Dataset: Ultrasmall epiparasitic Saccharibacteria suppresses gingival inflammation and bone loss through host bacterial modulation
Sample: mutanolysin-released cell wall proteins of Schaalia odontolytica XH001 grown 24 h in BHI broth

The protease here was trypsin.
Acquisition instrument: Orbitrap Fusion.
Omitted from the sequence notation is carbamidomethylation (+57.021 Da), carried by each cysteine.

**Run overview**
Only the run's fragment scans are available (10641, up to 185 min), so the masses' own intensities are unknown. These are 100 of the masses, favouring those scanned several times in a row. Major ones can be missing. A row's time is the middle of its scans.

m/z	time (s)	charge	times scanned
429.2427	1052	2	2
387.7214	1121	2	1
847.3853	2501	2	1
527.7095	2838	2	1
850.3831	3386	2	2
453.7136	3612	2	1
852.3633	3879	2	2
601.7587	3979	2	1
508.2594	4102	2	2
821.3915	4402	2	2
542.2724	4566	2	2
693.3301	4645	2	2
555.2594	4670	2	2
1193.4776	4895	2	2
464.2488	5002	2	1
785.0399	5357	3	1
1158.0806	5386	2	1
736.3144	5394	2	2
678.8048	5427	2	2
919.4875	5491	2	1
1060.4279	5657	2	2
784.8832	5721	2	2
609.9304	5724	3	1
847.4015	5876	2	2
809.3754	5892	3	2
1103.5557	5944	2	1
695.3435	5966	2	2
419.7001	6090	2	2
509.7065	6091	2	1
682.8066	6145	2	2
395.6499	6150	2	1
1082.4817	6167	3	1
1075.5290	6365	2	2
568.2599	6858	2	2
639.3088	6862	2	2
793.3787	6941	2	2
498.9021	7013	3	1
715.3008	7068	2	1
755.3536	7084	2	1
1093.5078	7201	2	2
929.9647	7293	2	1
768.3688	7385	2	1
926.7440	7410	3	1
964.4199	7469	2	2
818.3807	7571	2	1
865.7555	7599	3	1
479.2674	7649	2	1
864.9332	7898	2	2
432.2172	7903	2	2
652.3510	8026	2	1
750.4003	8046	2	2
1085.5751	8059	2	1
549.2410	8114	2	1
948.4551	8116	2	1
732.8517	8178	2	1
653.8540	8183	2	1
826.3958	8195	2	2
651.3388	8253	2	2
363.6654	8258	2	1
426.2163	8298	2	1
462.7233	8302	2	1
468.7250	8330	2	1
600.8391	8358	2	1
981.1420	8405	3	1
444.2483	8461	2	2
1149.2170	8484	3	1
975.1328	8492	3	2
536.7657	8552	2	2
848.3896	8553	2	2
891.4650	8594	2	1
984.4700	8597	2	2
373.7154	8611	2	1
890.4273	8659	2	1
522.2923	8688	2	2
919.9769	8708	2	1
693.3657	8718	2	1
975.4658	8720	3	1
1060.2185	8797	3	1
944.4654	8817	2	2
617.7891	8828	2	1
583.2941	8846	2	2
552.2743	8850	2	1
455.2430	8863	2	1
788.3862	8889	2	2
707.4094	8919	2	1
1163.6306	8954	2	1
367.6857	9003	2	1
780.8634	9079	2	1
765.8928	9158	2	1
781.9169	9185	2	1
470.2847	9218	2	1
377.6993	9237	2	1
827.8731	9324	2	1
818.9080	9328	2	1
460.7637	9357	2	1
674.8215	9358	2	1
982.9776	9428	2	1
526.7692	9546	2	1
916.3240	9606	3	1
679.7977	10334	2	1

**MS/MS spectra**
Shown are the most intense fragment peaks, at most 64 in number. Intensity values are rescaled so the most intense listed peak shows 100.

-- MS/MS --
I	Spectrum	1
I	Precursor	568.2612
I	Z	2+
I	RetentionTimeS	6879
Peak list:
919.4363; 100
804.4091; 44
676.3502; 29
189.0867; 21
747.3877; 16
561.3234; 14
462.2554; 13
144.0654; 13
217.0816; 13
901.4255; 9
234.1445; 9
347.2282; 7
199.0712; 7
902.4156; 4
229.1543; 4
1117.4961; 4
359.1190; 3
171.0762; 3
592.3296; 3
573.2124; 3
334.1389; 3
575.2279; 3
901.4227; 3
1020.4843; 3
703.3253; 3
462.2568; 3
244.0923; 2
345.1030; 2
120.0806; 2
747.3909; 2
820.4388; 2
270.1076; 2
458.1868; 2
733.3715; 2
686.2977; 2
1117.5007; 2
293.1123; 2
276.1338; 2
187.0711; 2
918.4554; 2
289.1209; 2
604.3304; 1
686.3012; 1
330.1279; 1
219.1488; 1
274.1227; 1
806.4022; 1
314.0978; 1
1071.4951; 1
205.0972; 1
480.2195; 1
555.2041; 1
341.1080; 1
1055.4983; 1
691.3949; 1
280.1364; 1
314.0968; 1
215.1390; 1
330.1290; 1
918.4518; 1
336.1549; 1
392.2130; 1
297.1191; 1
Peak identities:
m/z 234.1445: y2
m/z 347.2282: y3
m/z 462.2554: y4
m/z 561.3234: y5
m/z 676.3502: y6
m/z 747.3877: y7
m/z 804.4091: y8
m/z 919.4363: y9
m/z 1020.4843: y10
m/z 217.0816: b2
m/z 901.4255: y9-H2O
m/z 902.4156: y9-NH3
m/z 199.0712: b2-H2O
m/z 314.0978: b3-H2O
m/z 189.0867: a2
m/z 187.0711: int AD
m/z 244.0923: int N(deam)GA
m/z 330.1290: int DVD
m/z 359.1190: int N(deam)GAD
Leading candidate: DTN(deam)GADVDLSK
Conf.: almost certain, 99%
Other candidates: none found

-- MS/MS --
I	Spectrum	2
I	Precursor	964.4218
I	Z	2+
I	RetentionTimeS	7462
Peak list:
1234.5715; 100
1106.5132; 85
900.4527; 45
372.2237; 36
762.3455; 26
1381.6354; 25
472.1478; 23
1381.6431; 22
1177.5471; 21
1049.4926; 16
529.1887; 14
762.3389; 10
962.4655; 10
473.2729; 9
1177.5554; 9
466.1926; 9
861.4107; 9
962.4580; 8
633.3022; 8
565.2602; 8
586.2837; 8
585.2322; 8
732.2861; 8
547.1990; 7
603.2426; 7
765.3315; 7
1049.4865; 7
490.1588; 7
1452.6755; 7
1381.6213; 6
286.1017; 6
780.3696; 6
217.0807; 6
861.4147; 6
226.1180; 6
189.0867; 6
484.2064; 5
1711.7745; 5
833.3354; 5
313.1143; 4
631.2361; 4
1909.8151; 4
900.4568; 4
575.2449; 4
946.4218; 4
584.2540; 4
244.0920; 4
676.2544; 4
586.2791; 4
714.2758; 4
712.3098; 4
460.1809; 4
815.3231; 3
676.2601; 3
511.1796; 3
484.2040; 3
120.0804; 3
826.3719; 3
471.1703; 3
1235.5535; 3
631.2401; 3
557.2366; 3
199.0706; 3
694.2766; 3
Peak identities:
m/z 372.2237: y3
m/z 473.2729: y4
m/z 633.3022: y5
m/z 762.3455: y6
m/z 861.4147: y7
m/z 962.4580: y8
m/z 1049.4926: y9
m/z 1106.5132: y10
m/z 1177.5554: y11
m/z 1234.5715: y12
m/z 1381.6431: y13
m/z 1452.6755: y14
m/z 1711.7745: y17
m/z 217.0807: b2
m/z 547.1990: b6
m/z 199.0706: b2-H2O
m/z 286.1017: b3-H2O
m/z 529.1887: b6-H2O
m/z 676.2601: b7-H2O
m/z 189.0867: a2
m/z 226.1180: int PQ
m/z 244.0920: int N(deam)GA
m/z 120.0804: F immonium
Leading candidate: DTSN(deam)GAFGAGSTVECTPQK
Conf.: almost certain, 98%
Other candidates: none found

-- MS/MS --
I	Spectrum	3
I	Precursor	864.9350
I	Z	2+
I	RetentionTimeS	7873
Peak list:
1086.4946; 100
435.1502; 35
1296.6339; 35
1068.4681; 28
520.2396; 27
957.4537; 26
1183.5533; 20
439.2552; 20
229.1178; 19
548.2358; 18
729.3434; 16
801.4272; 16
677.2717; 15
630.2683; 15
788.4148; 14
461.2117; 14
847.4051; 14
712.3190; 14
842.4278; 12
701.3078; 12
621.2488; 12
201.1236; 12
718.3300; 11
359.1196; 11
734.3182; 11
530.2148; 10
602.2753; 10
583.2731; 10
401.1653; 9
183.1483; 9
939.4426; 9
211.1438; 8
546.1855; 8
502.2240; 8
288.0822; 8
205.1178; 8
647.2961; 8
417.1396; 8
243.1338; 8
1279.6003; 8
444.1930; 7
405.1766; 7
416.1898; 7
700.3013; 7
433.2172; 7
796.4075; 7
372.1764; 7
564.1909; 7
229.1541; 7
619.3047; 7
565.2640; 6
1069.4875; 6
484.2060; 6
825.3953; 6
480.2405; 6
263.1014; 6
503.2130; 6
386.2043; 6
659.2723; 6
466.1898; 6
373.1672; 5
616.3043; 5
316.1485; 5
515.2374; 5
Peak identities:
m/z 205.1178: y2
m/z 729.3434: b7
m/z 842.4278: b8
m/z 957.4537: b9
m/z 1086.4946: b10
m/z 1183.5533: b11
m/z 1296.6339: b12
m/z 316.1485: y3-H2O
m/z 484.2060: b5-NH3
m/z 583.2731: b6-NH3
m/z 712.3190: b7-NH3
m/z 825.3953: b8-NH3
m/z 939.4426: b9-H2O
m/z 1279.6003: b12-NH3
m/z 439.2552: int EPIV
Leading candidate: QVGDTVELDEPIVEVS
Conf.: highly likely, 90%
Other candidates: none found

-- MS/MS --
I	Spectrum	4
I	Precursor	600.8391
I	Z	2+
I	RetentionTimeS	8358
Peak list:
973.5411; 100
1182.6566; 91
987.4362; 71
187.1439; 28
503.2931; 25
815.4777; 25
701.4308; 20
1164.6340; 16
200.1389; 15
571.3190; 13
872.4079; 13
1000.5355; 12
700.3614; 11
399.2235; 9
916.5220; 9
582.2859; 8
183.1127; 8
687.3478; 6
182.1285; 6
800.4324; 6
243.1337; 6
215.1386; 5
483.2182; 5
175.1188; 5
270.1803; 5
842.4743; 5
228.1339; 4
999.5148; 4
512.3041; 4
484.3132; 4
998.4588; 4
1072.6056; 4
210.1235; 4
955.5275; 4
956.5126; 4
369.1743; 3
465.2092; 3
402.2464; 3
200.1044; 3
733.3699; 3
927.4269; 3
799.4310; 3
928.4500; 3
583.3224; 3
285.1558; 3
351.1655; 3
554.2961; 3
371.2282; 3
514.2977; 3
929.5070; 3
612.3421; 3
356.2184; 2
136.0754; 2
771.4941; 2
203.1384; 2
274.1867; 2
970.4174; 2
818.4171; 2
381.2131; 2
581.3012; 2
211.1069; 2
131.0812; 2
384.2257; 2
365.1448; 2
Peak identities:
m/z 175.1188: y1
m/z 274.1867: y2
m/z 402.2464: y3
m/z 503.2931: y4
m/z 701.4308: y6
m/z 815.4777: y7
m/z 916.5220: y8
m/z 973.5411: y9
m/z 1072.6056: y10
m/z 228.1339: b2
m/z 285.1558: b3
m/z 799.4310: b8
m/z 955.5275: y9-H2O
m/z 956.5126: y9-NH3
m/z 210.1235: b2-H2O
m/z 211.1069: b2-NH3
m/z 369.1743: b4-NH3
m/z 483.2182: b5-NH3
m/z 581.3012: b6-H2O
m/z 582.2859: b6-NH3
m/z 200.1389: a2
Leading candidate: QVGTNVVTQVR
Conf.: almost certain, 99%
Other candidates: none found

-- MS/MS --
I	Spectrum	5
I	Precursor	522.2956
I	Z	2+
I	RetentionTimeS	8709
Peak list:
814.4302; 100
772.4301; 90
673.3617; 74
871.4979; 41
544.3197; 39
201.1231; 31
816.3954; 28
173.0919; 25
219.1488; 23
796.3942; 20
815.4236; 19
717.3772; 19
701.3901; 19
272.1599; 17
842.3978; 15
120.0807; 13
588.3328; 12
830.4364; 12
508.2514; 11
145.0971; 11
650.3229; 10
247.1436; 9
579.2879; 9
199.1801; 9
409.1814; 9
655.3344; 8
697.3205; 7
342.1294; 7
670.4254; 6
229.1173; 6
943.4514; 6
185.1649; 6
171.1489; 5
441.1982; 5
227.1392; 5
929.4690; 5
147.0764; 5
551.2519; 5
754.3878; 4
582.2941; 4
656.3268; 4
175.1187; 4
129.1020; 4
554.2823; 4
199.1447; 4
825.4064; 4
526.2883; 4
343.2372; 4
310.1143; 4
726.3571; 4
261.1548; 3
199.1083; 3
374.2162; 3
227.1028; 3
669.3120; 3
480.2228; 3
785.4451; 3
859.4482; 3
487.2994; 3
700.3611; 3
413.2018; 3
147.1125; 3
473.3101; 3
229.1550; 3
Peak identities:
m/z 175.1187: y1
m/z 374.2162: y3
m/z 487.2994: y4
m/z 544.3197: y5
m/z 673.3617: y6
m/z 772.4301: y7
m/z 871.4979: y8
m/z 173.0919: b2
m/z 272.1599: b3
m/z 145.0971: a2
Leading candidate: TAVVEGLAQR
Conf.: almost certain, 99%
Other candidates: none found

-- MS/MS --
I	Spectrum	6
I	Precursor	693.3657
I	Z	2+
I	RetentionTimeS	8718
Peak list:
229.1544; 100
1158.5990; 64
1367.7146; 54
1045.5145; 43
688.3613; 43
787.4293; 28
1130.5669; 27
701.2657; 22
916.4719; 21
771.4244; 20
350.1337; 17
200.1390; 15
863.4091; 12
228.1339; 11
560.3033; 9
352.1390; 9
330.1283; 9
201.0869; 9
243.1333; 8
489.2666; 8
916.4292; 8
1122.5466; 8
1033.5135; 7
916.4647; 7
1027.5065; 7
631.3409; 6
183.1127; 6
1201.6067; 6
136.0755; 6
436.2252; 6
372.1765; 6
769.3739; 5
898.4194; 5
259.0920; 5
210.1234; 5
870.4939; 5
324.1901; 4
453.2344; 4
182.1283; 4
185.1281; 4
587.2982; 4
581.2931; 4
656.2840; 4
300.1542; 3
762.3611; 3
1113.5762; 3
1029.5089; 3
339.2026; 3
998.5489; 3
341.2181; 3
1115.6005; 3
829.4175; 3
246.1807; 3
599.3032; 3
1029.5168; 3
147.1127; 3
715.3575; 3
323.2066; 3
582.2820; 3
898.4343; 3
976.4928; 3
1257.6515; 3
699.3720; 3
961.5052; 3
Peak identities:
m/z 147.1127: y1
m/z 246.1807: y2
m/z 489.2666: y5
m/z 560.3033: y6
m/z 631.3409: y7
m/z 688.3613: y8
m/z 787.4293: y9
m/z 916.4719: y10
m/z 1045.5145: y11
m/z 1158.5990: y12
m/z 228.1339: b2
m/z 341.2181: b3
m/z 599.3032: b5
m/z 229.1544: y2-NH3
m/z 1027.5065: y11-H2O
m/z 210.1234: b2-H2O
m/z 323.2066: b3-H2O
m/z 324.1901: b3-NH3
m/z 453.2344: b4-NH3
m/z 581.2931: b5-H2O
m/z 582.2820: b5-NH3
m/z 1122.5466: b12-H2O
m/z 200.1390: a2
m/z 243.1333: int IE
m/z 259.0920: int EE
m/z 372.1765: int IEE
Leading candidate: QVIEEVGAAGGEVK
Conf.: almost certain, 99%
Other candidates: none found

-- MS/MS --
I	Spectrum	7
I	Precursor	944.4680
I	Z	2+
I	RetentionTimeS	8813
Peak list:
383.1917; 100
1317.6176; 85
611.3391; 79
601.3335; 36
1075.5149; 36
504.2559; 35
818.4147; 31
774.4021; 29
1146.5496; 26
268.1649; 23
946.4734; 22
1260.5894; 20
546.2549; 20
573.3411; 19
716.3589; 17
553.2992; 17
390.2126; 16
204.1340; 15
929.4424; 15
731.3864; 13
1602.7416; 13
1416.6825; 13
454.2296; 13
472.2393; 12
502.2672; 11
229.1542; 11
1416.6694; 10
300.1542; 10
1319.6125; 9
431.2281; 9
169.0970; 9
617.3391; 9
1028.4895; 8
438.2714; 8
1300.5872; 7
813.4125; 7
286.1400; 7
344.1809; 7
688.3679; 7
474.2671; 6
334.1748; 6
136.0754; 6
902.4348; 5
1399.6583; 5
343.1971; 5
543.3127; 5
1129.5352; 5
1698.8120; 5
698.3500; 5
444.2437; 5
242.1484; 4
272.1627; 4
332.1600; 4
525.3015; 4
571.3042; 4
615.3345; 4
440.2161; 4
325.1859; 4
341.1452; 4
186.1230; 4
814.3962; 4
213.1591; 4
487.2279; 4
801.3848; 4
Peak identities:
m/z 204.1340: y2
m/z 390.2126: y3
m/z 504.2559: y4
m/z 617.3391: y5
m/z 731.3864: y6
m/z 818.4147: y7
m/z 946.4734: y8
m/z 1075.5149: y9
m/z 1146.5496: y10
m/z 1260.5894: y11
m/z 1317.6176: y12
m/z 1416.6825: y13
m/z 1602.7416: y15
m/z 343.1971: b4
m/z 472.2393: b5
m/z 571.3042: b6
m/z 813.4125: b9
m/z 186.1230: y2-H2O
m/z 487.2279: y4-NH3
m/z 801.3848: y7-NH3
m/z 929.4424: y8-NH3
m/z 1129.5352: y10-NH3
m/z 1300.5872: y12-NH3
m/z 1399.6583: y13-NH3
m/z 1698.8120: y16-NH3
m/z 268.1649: b3-H2O
m/z 325.1859: b4-H2O
m/z 454.2296: b5-H2O
m/z 553.2992: b6-H2O
m/z 444.2437: a5
m/z 543.3127: a6
m/z 286.1400: int GEV
m/z 300.1542: int IGE
Leading candidate: ATIGEVGNAEQSNINWGK
Conf.: almost certain, 99%
Other candidates: none found

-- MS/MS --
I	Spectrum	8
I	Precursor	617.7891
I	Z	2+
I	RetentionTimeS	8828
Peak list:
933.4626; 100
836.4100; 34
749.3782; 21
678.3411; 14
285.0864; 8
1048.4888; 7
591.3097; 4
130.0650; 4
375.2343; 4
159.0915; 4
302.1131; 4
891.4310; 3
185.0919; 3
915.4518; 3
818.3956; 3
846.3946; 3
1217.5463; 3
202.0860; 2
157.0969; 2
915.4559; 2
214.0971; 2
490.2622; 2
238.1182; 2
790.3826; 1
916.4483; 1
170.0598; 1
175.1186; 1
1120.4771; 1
Peak identities:
m/z 175.1186: y1
m/z 375.2343: y3
m/z 490.2622: y4
m/z 591.3097: y5
m/z 678.3411: y6
m/z 749.3782: y7
m/z 836.4100: y8
m/z 933.4626: y9
m/z 1048.4888: y10
m/z 302.1131: b2
m/z 818.3956: y8-H2O
m/z 915.4518: y9-H2O
m/z 157.0969: int PS-CO
m/z 185.0919: int PS
m/z 159.0915: W immonium
m/z 916.4483: y9-H2O M+1
Leading candidate: WDPSASTDSLR
Conf.: almost certain, 99%
Other candidates: none found

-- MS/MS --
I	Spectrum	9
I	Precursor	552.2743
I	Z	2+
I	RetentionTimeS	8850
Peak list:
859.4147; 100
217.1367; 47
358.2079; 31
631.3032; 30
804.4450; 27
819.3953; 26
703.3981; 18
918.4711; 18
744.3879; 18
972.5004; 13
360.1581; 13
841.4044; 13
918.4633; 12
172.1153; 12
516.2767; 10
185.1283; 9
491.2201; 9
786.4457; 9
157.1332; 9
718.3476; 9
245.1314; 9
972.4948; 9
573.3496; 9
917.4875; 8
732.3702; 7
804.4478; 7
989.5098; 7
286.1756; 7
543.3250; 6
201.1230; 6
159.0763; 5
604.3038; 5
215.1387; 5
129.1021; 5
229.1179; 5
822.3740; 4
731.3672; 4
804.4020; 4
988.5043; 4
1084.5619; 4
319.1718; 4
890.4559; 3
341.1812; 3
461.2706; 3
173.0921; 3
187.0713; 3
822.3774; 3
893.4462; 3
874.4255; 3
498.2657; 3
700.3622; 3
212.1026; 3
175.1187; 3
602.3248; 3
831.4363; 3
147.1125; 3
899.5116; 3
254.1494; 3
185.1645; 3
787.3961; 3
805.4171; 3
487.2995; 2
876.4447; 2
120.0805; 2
Peak identities:
m/z 147.1125: y1
m/z 358.2079: y3
m/z 516.2767: y5
m/z 631.3032: y6
m/z 744.3879: y7
m/z 859.4147: y8
m/z 972.5004: y9
m/z 245.1314: b2
m/z 360.1581: b3
m/z 129.1021: y1-H2O
m/z 341.1812: y3-NH3
m/z 498.2657: y5-H2O
m/z 841.4044: y8-H2O
m/z 217.1367: a2
m/z 159.0763: int GT
m/z 201.1230: int LD-CO
m/z 212.1026: int PN
m/z 229.1179: int LD
Leading candidate: MLDLDGTPNK
Conf.: about even, 50%
Other candidates: MIDLDGTPNK (about even, 50%)

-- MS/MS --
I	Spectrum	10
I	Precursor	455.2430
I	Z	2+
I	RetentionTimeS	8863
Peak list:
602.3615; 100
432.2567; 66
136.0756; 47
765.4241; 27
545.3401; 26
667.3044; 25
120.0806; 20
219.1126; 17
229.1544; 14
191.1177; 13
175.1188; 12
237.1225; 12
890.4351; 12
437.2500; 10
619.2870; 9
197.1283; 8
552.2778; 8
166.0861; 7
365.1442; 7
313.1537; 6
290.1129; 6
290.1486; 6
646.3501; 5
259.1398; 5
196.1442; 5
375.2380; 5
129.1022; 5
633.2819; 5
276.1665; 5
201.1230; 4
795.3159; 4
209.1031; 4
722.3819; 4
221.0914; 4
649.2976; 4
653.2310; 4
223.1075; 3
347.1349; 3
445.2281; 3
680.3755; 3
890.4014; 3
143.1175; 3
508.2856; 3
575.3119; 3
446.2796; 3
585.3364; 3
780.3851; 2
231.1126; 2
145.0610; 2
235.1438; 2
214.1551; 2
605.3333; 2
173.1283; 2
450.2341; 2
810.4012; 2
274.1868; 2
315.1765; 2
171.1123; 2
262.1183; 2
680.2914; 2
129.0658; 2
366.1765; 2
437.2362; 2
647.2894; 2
Peak identities:
m/z 175.1188: y1
m/z 276.1665: y2
m/z 375.2380: y3
m/z 432.2567: y4
m/z 545.3401: y5
m/z 602.3615: y6
m/z 765.4241: y7
m/z 145.0610: b2
m/z 365.1442: b4
m/z 259.1398: y2-NH3
m/z 585.3364: y6-NH3
m/z 290.1129: b3-H2O
m/z 347.1349: b4-H2O
m/z 143.1175: int GI-CO
m/z 171.1123: int GI
m/z 173.1283: int VT-CO
m/z 201.1230: int VT
m/z 221.0914: int YG
m/z 136.0756: Y immonium
Leading candidate: GSYGIGVTR
Conf.: almost certain, 99%
Other candidates: none found

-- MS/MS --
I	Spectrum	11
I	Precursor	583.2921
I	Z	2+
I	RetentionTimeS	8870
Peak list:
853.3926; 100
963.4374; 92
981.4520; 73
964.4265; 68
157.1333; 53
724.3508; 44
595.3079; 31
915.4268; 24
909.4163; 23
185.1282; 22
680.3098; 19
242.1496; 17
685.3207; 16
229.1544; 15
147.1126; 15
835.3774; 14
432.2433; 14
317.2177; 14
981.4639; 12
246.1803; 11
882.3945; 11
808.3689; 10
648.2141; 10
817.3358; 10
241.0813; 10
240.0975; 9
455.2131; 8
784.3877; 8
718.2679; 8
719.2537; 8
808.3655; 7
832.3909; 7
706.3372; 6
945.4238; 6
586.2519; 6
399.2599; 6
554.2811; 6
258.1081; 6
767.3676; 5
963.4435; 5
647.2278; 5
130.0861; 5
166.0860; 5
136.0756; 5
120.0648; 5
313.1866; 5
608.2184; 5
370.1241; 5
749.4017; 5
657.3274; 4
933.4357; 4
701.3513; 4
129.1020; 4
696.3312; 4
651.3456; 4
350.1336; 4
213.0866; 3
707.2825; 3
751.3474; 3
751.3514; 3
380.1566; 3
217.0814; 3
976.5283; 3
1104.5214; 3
Peak identities:
m/z 147.1126: y1
m/z 246.1803: y2
m/z 317.2177: y3
m/z 432.2433: y4
m/z 595.3079: y5
m/z 724.3508: y6
m/z 853.3926: y7
m/z 981.4520: y8
m/z 185.1282: b2
m/z 313.1866: b3
m/z 129.1020: y1-H2O
m/z 130.0861: y1-NH3
m/z 229.1544: y2-NH3
m/z 706.3372: y6-H2O
m/z 835.3774: y7-H2O
m/z 963.4435: y8-H2O
m/z 964.4265: y8-NH3
m/z 157.1333: a2
m/z 240.0975: int QE-H2O
m/z 242.1496: int LQ
m/z 258.1081: int QE
m/z 350.1336: int YDA
m/z 136.0756: Y immonium
Leading candidate: ALQEEYDAVK
Conf.: almost certain, 99%
Other candidates: none found

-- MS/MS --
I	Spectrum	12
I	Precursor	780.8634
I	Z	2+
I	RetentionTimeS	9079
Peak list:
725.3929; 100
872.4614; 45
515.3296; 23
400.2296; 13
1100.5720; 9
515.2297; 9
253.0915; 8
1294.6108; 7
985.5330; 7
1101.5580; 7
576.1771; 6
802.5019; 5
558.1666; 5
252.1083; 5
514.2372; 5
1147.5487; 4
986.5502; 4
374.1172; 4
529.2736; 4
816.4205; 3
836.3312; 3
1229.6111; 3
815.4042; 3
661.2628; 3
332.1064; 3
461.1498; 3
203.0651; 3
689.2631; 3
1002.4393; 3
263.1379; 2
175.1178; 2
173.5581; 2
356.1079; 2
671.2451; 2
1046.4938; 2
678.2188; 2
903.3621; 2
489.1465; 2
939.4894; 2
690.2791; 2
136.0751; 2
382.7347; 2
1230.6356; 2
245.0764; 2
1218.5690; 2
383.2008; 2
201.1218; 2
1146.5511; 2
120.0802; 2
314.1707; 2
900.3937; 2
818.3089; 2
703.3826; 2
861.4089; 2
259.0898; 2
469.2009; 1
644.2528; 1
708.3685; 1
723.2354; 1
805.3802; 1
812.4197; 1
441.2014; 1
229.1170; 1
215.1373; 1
Peak identities:
m/z 175.1178: y1
m/z 400.2296: y3
m/z 529.2736: y4
m/z 725.3929: y6
m/z 872.4614: y7
m/z 985.5330: y8
m/z 1100.5720: y9
m/z 1229.6111: y10
m/z 203.0651: b2
m/z 332.1064: b3
m/z 461.1498: b4
m/z 576.1771: b5
m/z 689.2631: b6
m/z 836.3312: b7
m/z 383.2008: y3-NH3
m/z 708.3685: y6-NH3
m/z 558.1666: b5-H2O
m/z 671.2451: b6-H2O
m/z 818.3089: b7-H2O
m/z 661.2628: a6
m/z 201.1218: int DL-CO
m/z 229.1170: int DL
m/z 245.0764: int DE
m/z 259.0898: int EE
m/z 356.1079: int DEE-H2O
m/z 374.1172: int DEE
m/z 489.1465: int DEED
m/z 120.0802: F immonium
Leading candidate: SDEEDLFPVEPQR
Conf.: almost certain, 99%
Other candidates: none found

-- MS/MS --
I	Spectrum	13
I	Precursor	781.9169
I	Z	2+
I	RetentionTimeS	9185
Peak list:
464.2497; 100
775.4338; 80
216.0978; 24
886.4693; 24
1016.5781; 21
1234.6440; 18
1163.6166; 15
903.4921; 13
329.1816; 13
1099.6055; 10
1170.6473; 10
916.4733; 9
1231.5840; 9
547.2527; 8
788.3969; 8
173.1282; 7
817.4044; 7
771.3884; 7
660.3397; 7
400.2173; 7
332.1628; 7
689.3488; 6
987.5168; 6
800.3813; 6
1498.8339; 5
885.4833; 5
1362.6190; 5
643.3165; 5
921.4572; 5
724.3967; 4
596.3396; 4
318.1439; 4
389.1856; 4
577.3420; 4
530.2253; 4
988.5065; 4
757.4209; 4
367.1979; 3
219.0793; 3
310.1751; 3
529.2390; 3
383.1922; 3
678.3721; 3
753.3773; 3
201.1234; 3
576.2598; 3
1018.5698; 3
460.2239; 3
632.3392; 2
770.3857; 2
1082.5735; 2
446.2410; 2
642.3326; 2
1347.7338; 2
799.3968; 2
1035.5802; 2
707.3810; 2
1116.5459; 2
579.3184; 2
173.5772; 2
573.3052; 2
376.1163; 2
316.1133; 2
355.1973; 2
Peak identities:
m/z 310.1751: y2
m/z 367.1979: y3
m/z 464.2497: y4
m/z 577.3420: y5
m/z 678.3721: y6
m/z 775.4338: y7
m/z 903.4921: y8
m/z 1016.5781: y9
m/z 1163.6166: y10
m/z 1234.6440: y11
m/z 1347.7338: y12
m/z 216.0978: b2
m/z 329.1816: b3
m/z 400.2173: b4
m/z 547.2527: b5
m/z 660.3397: b6
m/z 788.3969: b7
m/z 446.2410: y4-H2O
m/z 757.4209: y7-H2O
m/z 885.4833: y8-H2O
m/z 886.4693: y8-NH3
m/z 573.3052: y10-H2O²⁺
m/z 1170.6473: y11-CH4SO
m/z 383.1922: b4-NH3
m/z 529.2390: b5-H2O
m/z 530.2253: b5-NH3
m/z 596.3396: b6-CH4SO
m/z 642.3326: b6-H2O
m/z 643.3165: b6-NH3
m/z 724.3967: b7-CH4SO
m/z 770.3857: b7-H2O
m/z 1035.5802: b10-CH4SO
m/z 632.3392: a6
m/z 219.0793: int AM(ox)
m/z 318.1439: int PGY
m/z 332.1628: int LAM(ox)
m/z 389.1856: int M(ox)LQ
m/z 460.2239: int AM(ox)LQ
Leading candidate: TNLAM(ox)LQPTIPGYK
Conf.: almost certain, 99%
Other candidates: none found

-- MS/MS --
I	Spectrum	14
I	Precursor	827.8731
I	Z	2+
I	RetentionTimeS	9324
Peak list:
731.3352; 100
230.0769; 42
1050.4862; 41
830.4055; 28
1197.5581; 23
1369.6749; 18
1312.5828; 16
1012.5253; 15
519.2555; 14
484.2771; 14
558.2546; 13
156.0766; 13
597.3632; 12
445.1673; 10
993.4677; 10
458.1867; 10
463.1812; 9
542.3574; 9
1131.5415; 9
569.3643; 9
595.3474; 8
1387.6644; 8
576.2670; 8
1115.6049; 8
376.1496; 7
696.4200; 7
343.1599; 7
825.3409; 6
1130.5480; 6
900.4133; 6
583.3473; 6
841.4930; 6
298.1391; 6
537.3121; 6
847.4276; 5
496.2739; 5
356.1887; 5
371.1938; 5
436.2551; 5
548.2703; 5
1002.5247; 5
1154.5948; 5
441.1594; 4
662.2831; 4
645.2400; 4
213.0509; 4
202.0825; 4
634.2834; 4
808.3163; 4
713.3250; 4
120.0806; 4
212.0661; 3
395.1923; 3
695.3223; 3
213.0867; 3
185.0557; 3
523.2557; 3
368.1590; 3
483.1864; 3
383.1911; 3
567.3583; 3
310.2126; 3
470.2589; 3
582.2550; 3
Peak identities:
m/z 156.0766: y1
m/z 356.1887: y3
m/z 519.2555: y4
m/z 634.2834: y5
m/z 731.3352: y6
m/z 830.4055: y7
m/z 993.4677: y8
m/z 1050.4862: y9
m/z 1197.5581: y10
m/z 1312.5828: y11
m/z 230.0769: b2
m/z 343.1599: b3
m/z 458.1867: b4
m/z 662.2831: b6
m/z 825.3409: b7
m/z 212.0661: b2-H2O
m/z 213.0509: b2-NH3
m/z 441.1594: b4-NH3
m/z 808.3163: b7-NH3
m/z 202.0825: a2
m/z 213.0867: int PD
m/z 368.1590: int FGY
m/z 376.1496: int PDY
m/z 463.1812: int PDYS
m/z 483.1864: int DFGY
m/z 576.2670: int PDYSI
m/z 120.0806: F immonium
Leading candidate: DNIDFGYVPDYSIH
Conf.: almost certain, 99%
Other candidates: none found

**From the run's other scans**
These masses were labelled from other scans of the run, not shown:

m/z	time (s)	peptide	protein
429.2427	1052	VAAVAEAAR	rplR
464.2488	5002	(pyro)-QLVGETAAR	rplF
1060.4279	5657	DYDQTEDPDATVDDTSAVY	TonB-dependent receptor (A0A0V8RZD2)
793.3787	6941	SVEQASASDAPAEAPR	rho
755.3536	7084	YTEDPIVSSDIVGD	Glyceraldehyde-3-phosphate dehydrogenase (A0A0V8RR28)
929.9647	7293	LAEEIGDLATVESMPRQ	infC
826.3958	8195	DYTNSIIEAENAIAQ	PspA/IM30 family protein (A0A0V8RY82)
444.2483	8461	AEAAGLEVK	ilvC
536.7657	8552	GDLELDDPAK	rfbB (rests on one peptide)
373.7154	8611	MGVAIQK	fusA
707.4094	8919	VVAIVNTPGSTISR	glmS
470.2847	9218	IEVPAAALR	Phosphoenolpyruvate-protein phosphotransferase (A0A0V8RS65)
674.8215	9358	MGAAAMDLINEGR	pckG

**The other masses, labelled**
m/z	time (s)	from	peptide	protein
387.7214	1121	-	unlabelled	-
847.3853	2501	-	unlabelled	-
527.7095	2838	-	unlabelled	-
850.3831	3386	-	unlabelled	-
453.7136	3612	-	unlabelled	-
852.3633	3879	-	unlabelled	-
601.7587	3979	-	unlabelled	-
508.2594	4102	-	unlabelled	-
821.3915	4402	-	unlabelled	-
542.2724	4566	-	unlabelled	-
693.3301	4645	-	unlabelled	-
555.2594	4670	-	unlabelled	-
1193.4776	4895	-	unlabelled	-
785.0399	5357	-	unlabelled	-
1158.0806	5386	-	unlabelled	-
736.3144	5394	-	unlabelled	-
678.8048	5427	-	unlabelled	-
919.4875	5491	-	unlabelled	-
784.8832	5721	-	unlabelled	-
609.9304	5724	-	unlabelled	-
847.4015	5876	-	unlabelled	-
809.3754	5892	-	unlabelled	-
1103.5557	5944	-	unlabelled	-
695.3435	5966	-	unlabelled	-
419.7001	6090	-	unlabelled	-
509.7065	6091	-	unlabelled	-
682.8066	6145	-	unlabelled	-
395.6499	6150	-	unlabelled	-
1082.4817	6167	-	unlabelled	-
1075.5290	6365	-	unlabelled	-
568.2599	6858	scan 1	DTN(deam)GADVDLSK	tig
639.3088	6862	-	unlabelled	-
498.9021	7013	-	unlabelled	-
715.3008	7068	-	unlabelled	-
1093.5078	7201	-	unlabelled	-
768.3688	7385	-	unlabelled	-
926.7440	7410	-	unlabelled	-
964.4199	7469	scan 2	DTSN(deam)GAFGAGSTVECTPQK	Peptidase (A0A0V8RQV0)
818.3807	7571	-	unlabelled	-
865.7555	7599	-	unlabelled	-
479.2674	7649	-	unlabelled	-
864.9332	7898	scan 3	QVGDTVELDEPIVEVS	Dihydrolipoamide acetyltransferase component of pyruvate dehydrogenase complex (A0A0V8RQF9)
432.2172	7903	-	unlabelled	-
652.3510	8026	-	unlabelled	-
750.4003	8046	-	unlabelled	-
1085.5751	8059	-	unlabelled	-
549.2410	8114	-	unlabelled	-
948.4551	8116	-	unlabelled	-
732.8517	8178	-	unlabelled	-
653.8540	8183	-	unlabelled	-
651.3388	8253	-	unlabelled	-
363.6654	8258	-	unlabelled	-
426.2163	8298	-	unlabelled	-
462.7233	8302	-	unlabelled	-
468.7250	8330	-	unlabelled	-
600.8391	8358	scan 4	QVGTNVVTQVR	rplC
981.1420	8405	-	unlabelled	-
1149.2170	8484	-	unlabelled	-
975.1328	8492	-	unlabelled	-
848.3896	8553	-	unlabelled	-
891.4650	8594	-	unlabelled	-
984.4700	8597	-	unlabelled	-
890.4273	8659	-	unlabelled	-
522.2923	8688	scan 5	TAVVEGLAQR	clpB
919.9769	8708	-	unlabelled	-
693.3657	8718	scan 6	QVIEEVGAAGGEVK	guaA
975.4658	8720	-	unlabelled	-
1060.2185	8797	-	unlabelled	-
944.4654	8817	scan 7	ATIGEVGNAEQSNINWGK	rplB
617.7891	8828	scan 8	WDPSASTDSLR	Extracellular solute-binding protein (A0A857A5Y4)
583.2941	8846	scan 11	ALQEEYDAVK	mdh
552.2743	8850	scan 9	MLDLDGTPNK (I or L uncertain)	eno
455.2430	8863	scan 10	GSYGIGVTR	proS
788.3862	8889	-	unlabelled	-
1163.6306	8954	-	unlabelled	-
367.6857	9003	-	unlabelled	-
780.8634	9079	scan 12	SDEEDLFPVEPQR	glutamine synthetase (A0A0V8RXP5)
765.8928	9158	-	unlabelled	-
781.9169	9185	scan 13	TNLAM(ox)LQPTIPGYK	pckG
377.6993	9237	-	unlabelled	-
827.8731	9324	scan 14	DNIDFGYVPDYSIH	TonB-dependent receptor (A0A0V8RZD2)
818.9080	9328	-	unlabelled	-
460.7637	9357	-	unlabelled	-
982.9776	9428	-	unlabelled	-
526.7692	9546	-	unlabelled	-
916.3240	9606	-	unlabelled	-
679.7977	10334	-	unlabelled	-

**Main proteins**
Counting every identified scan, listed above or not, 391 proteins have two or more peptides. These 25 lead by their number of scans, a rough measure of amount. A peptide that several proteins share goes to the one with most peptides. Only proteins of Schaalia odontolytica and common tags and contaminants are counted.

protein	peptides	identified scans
Glyceraldehyde-3-phosphate dehydrogenase (APY09_07955, A0A0V8RR28)	59	80
Enolase (eno, A0A2I1HYN2)	54	69
Collagen-binding protein (APY09_01955, A0A0V8RYL5)	57	64
Extracellular solute-binding protein (FOC40_02760, A0A857A5Y4)	47	60
TonB-dependent receptor (APY09_02705, A0A0V8RZD2)	49	56
Phosphoenolpyruvate carboxykinase [GTP] (pckG, A0A0V8RYG4)	38	51
ACP S-malonyltransferase (APY09_06880, A0A0V8RSX2)	46	49
Elongation factor Tu (tuf, A0A0V8RY98)	35	43
Chaperonin GroEL (groEL, A0A0V8RY89)	32	38
Malate dehydrogenase (mdh, A0A0V8RY54)	32	37
Cysteine synthase (cysK, A0A2I1I0L8)	31	35
Chaperone protein DnaK (dnaK, A0A0V8RYB4)	27	32
Elongation factor G (fusA, A0A0V8RY34)	23	32
Ribonucleoside-diphosphate reductase (nrdE, A0A857A7L4)	25	31
Fructose-bisphosphate aldolase (APY09_01415, A0A0V8RY95)	22	31
DNA-directed RNA polymerase subunit beta' (rpoC, A0A0V8RY84)	27	29
Amino acid ABC transporter substrate-binding protein (APY09_03255, A0A0V8RZA4)	25	28
Phosphoglycerate kinase (pgk, A0A0V8RR38)	25	28
Pyruvate, phosphate dikinase (APY09_03995, A0A0V8RZS2)	22	27
Fumarate hydratase class II (fumC, A0A857A616)	19	27
Formate acetyltransferase (APY09_06555, A0A0V8RSU2)	23	25
Small ribosomal subunit protein bS1 (rpsA, A0A0V8RR48)	22	24
Dihydrolipoamide acetyltransferase component of pyruvate dehydrogenase complex (APY09_07505, A0A0V8RQF9)	19	24
NDP-hexose 4-ketoreductase (CYJ22_02020, A0A2I1I2D4)	20	22
ABC transporter substrate-binding protein (APY09_04640, A0A0V8S091)	20	22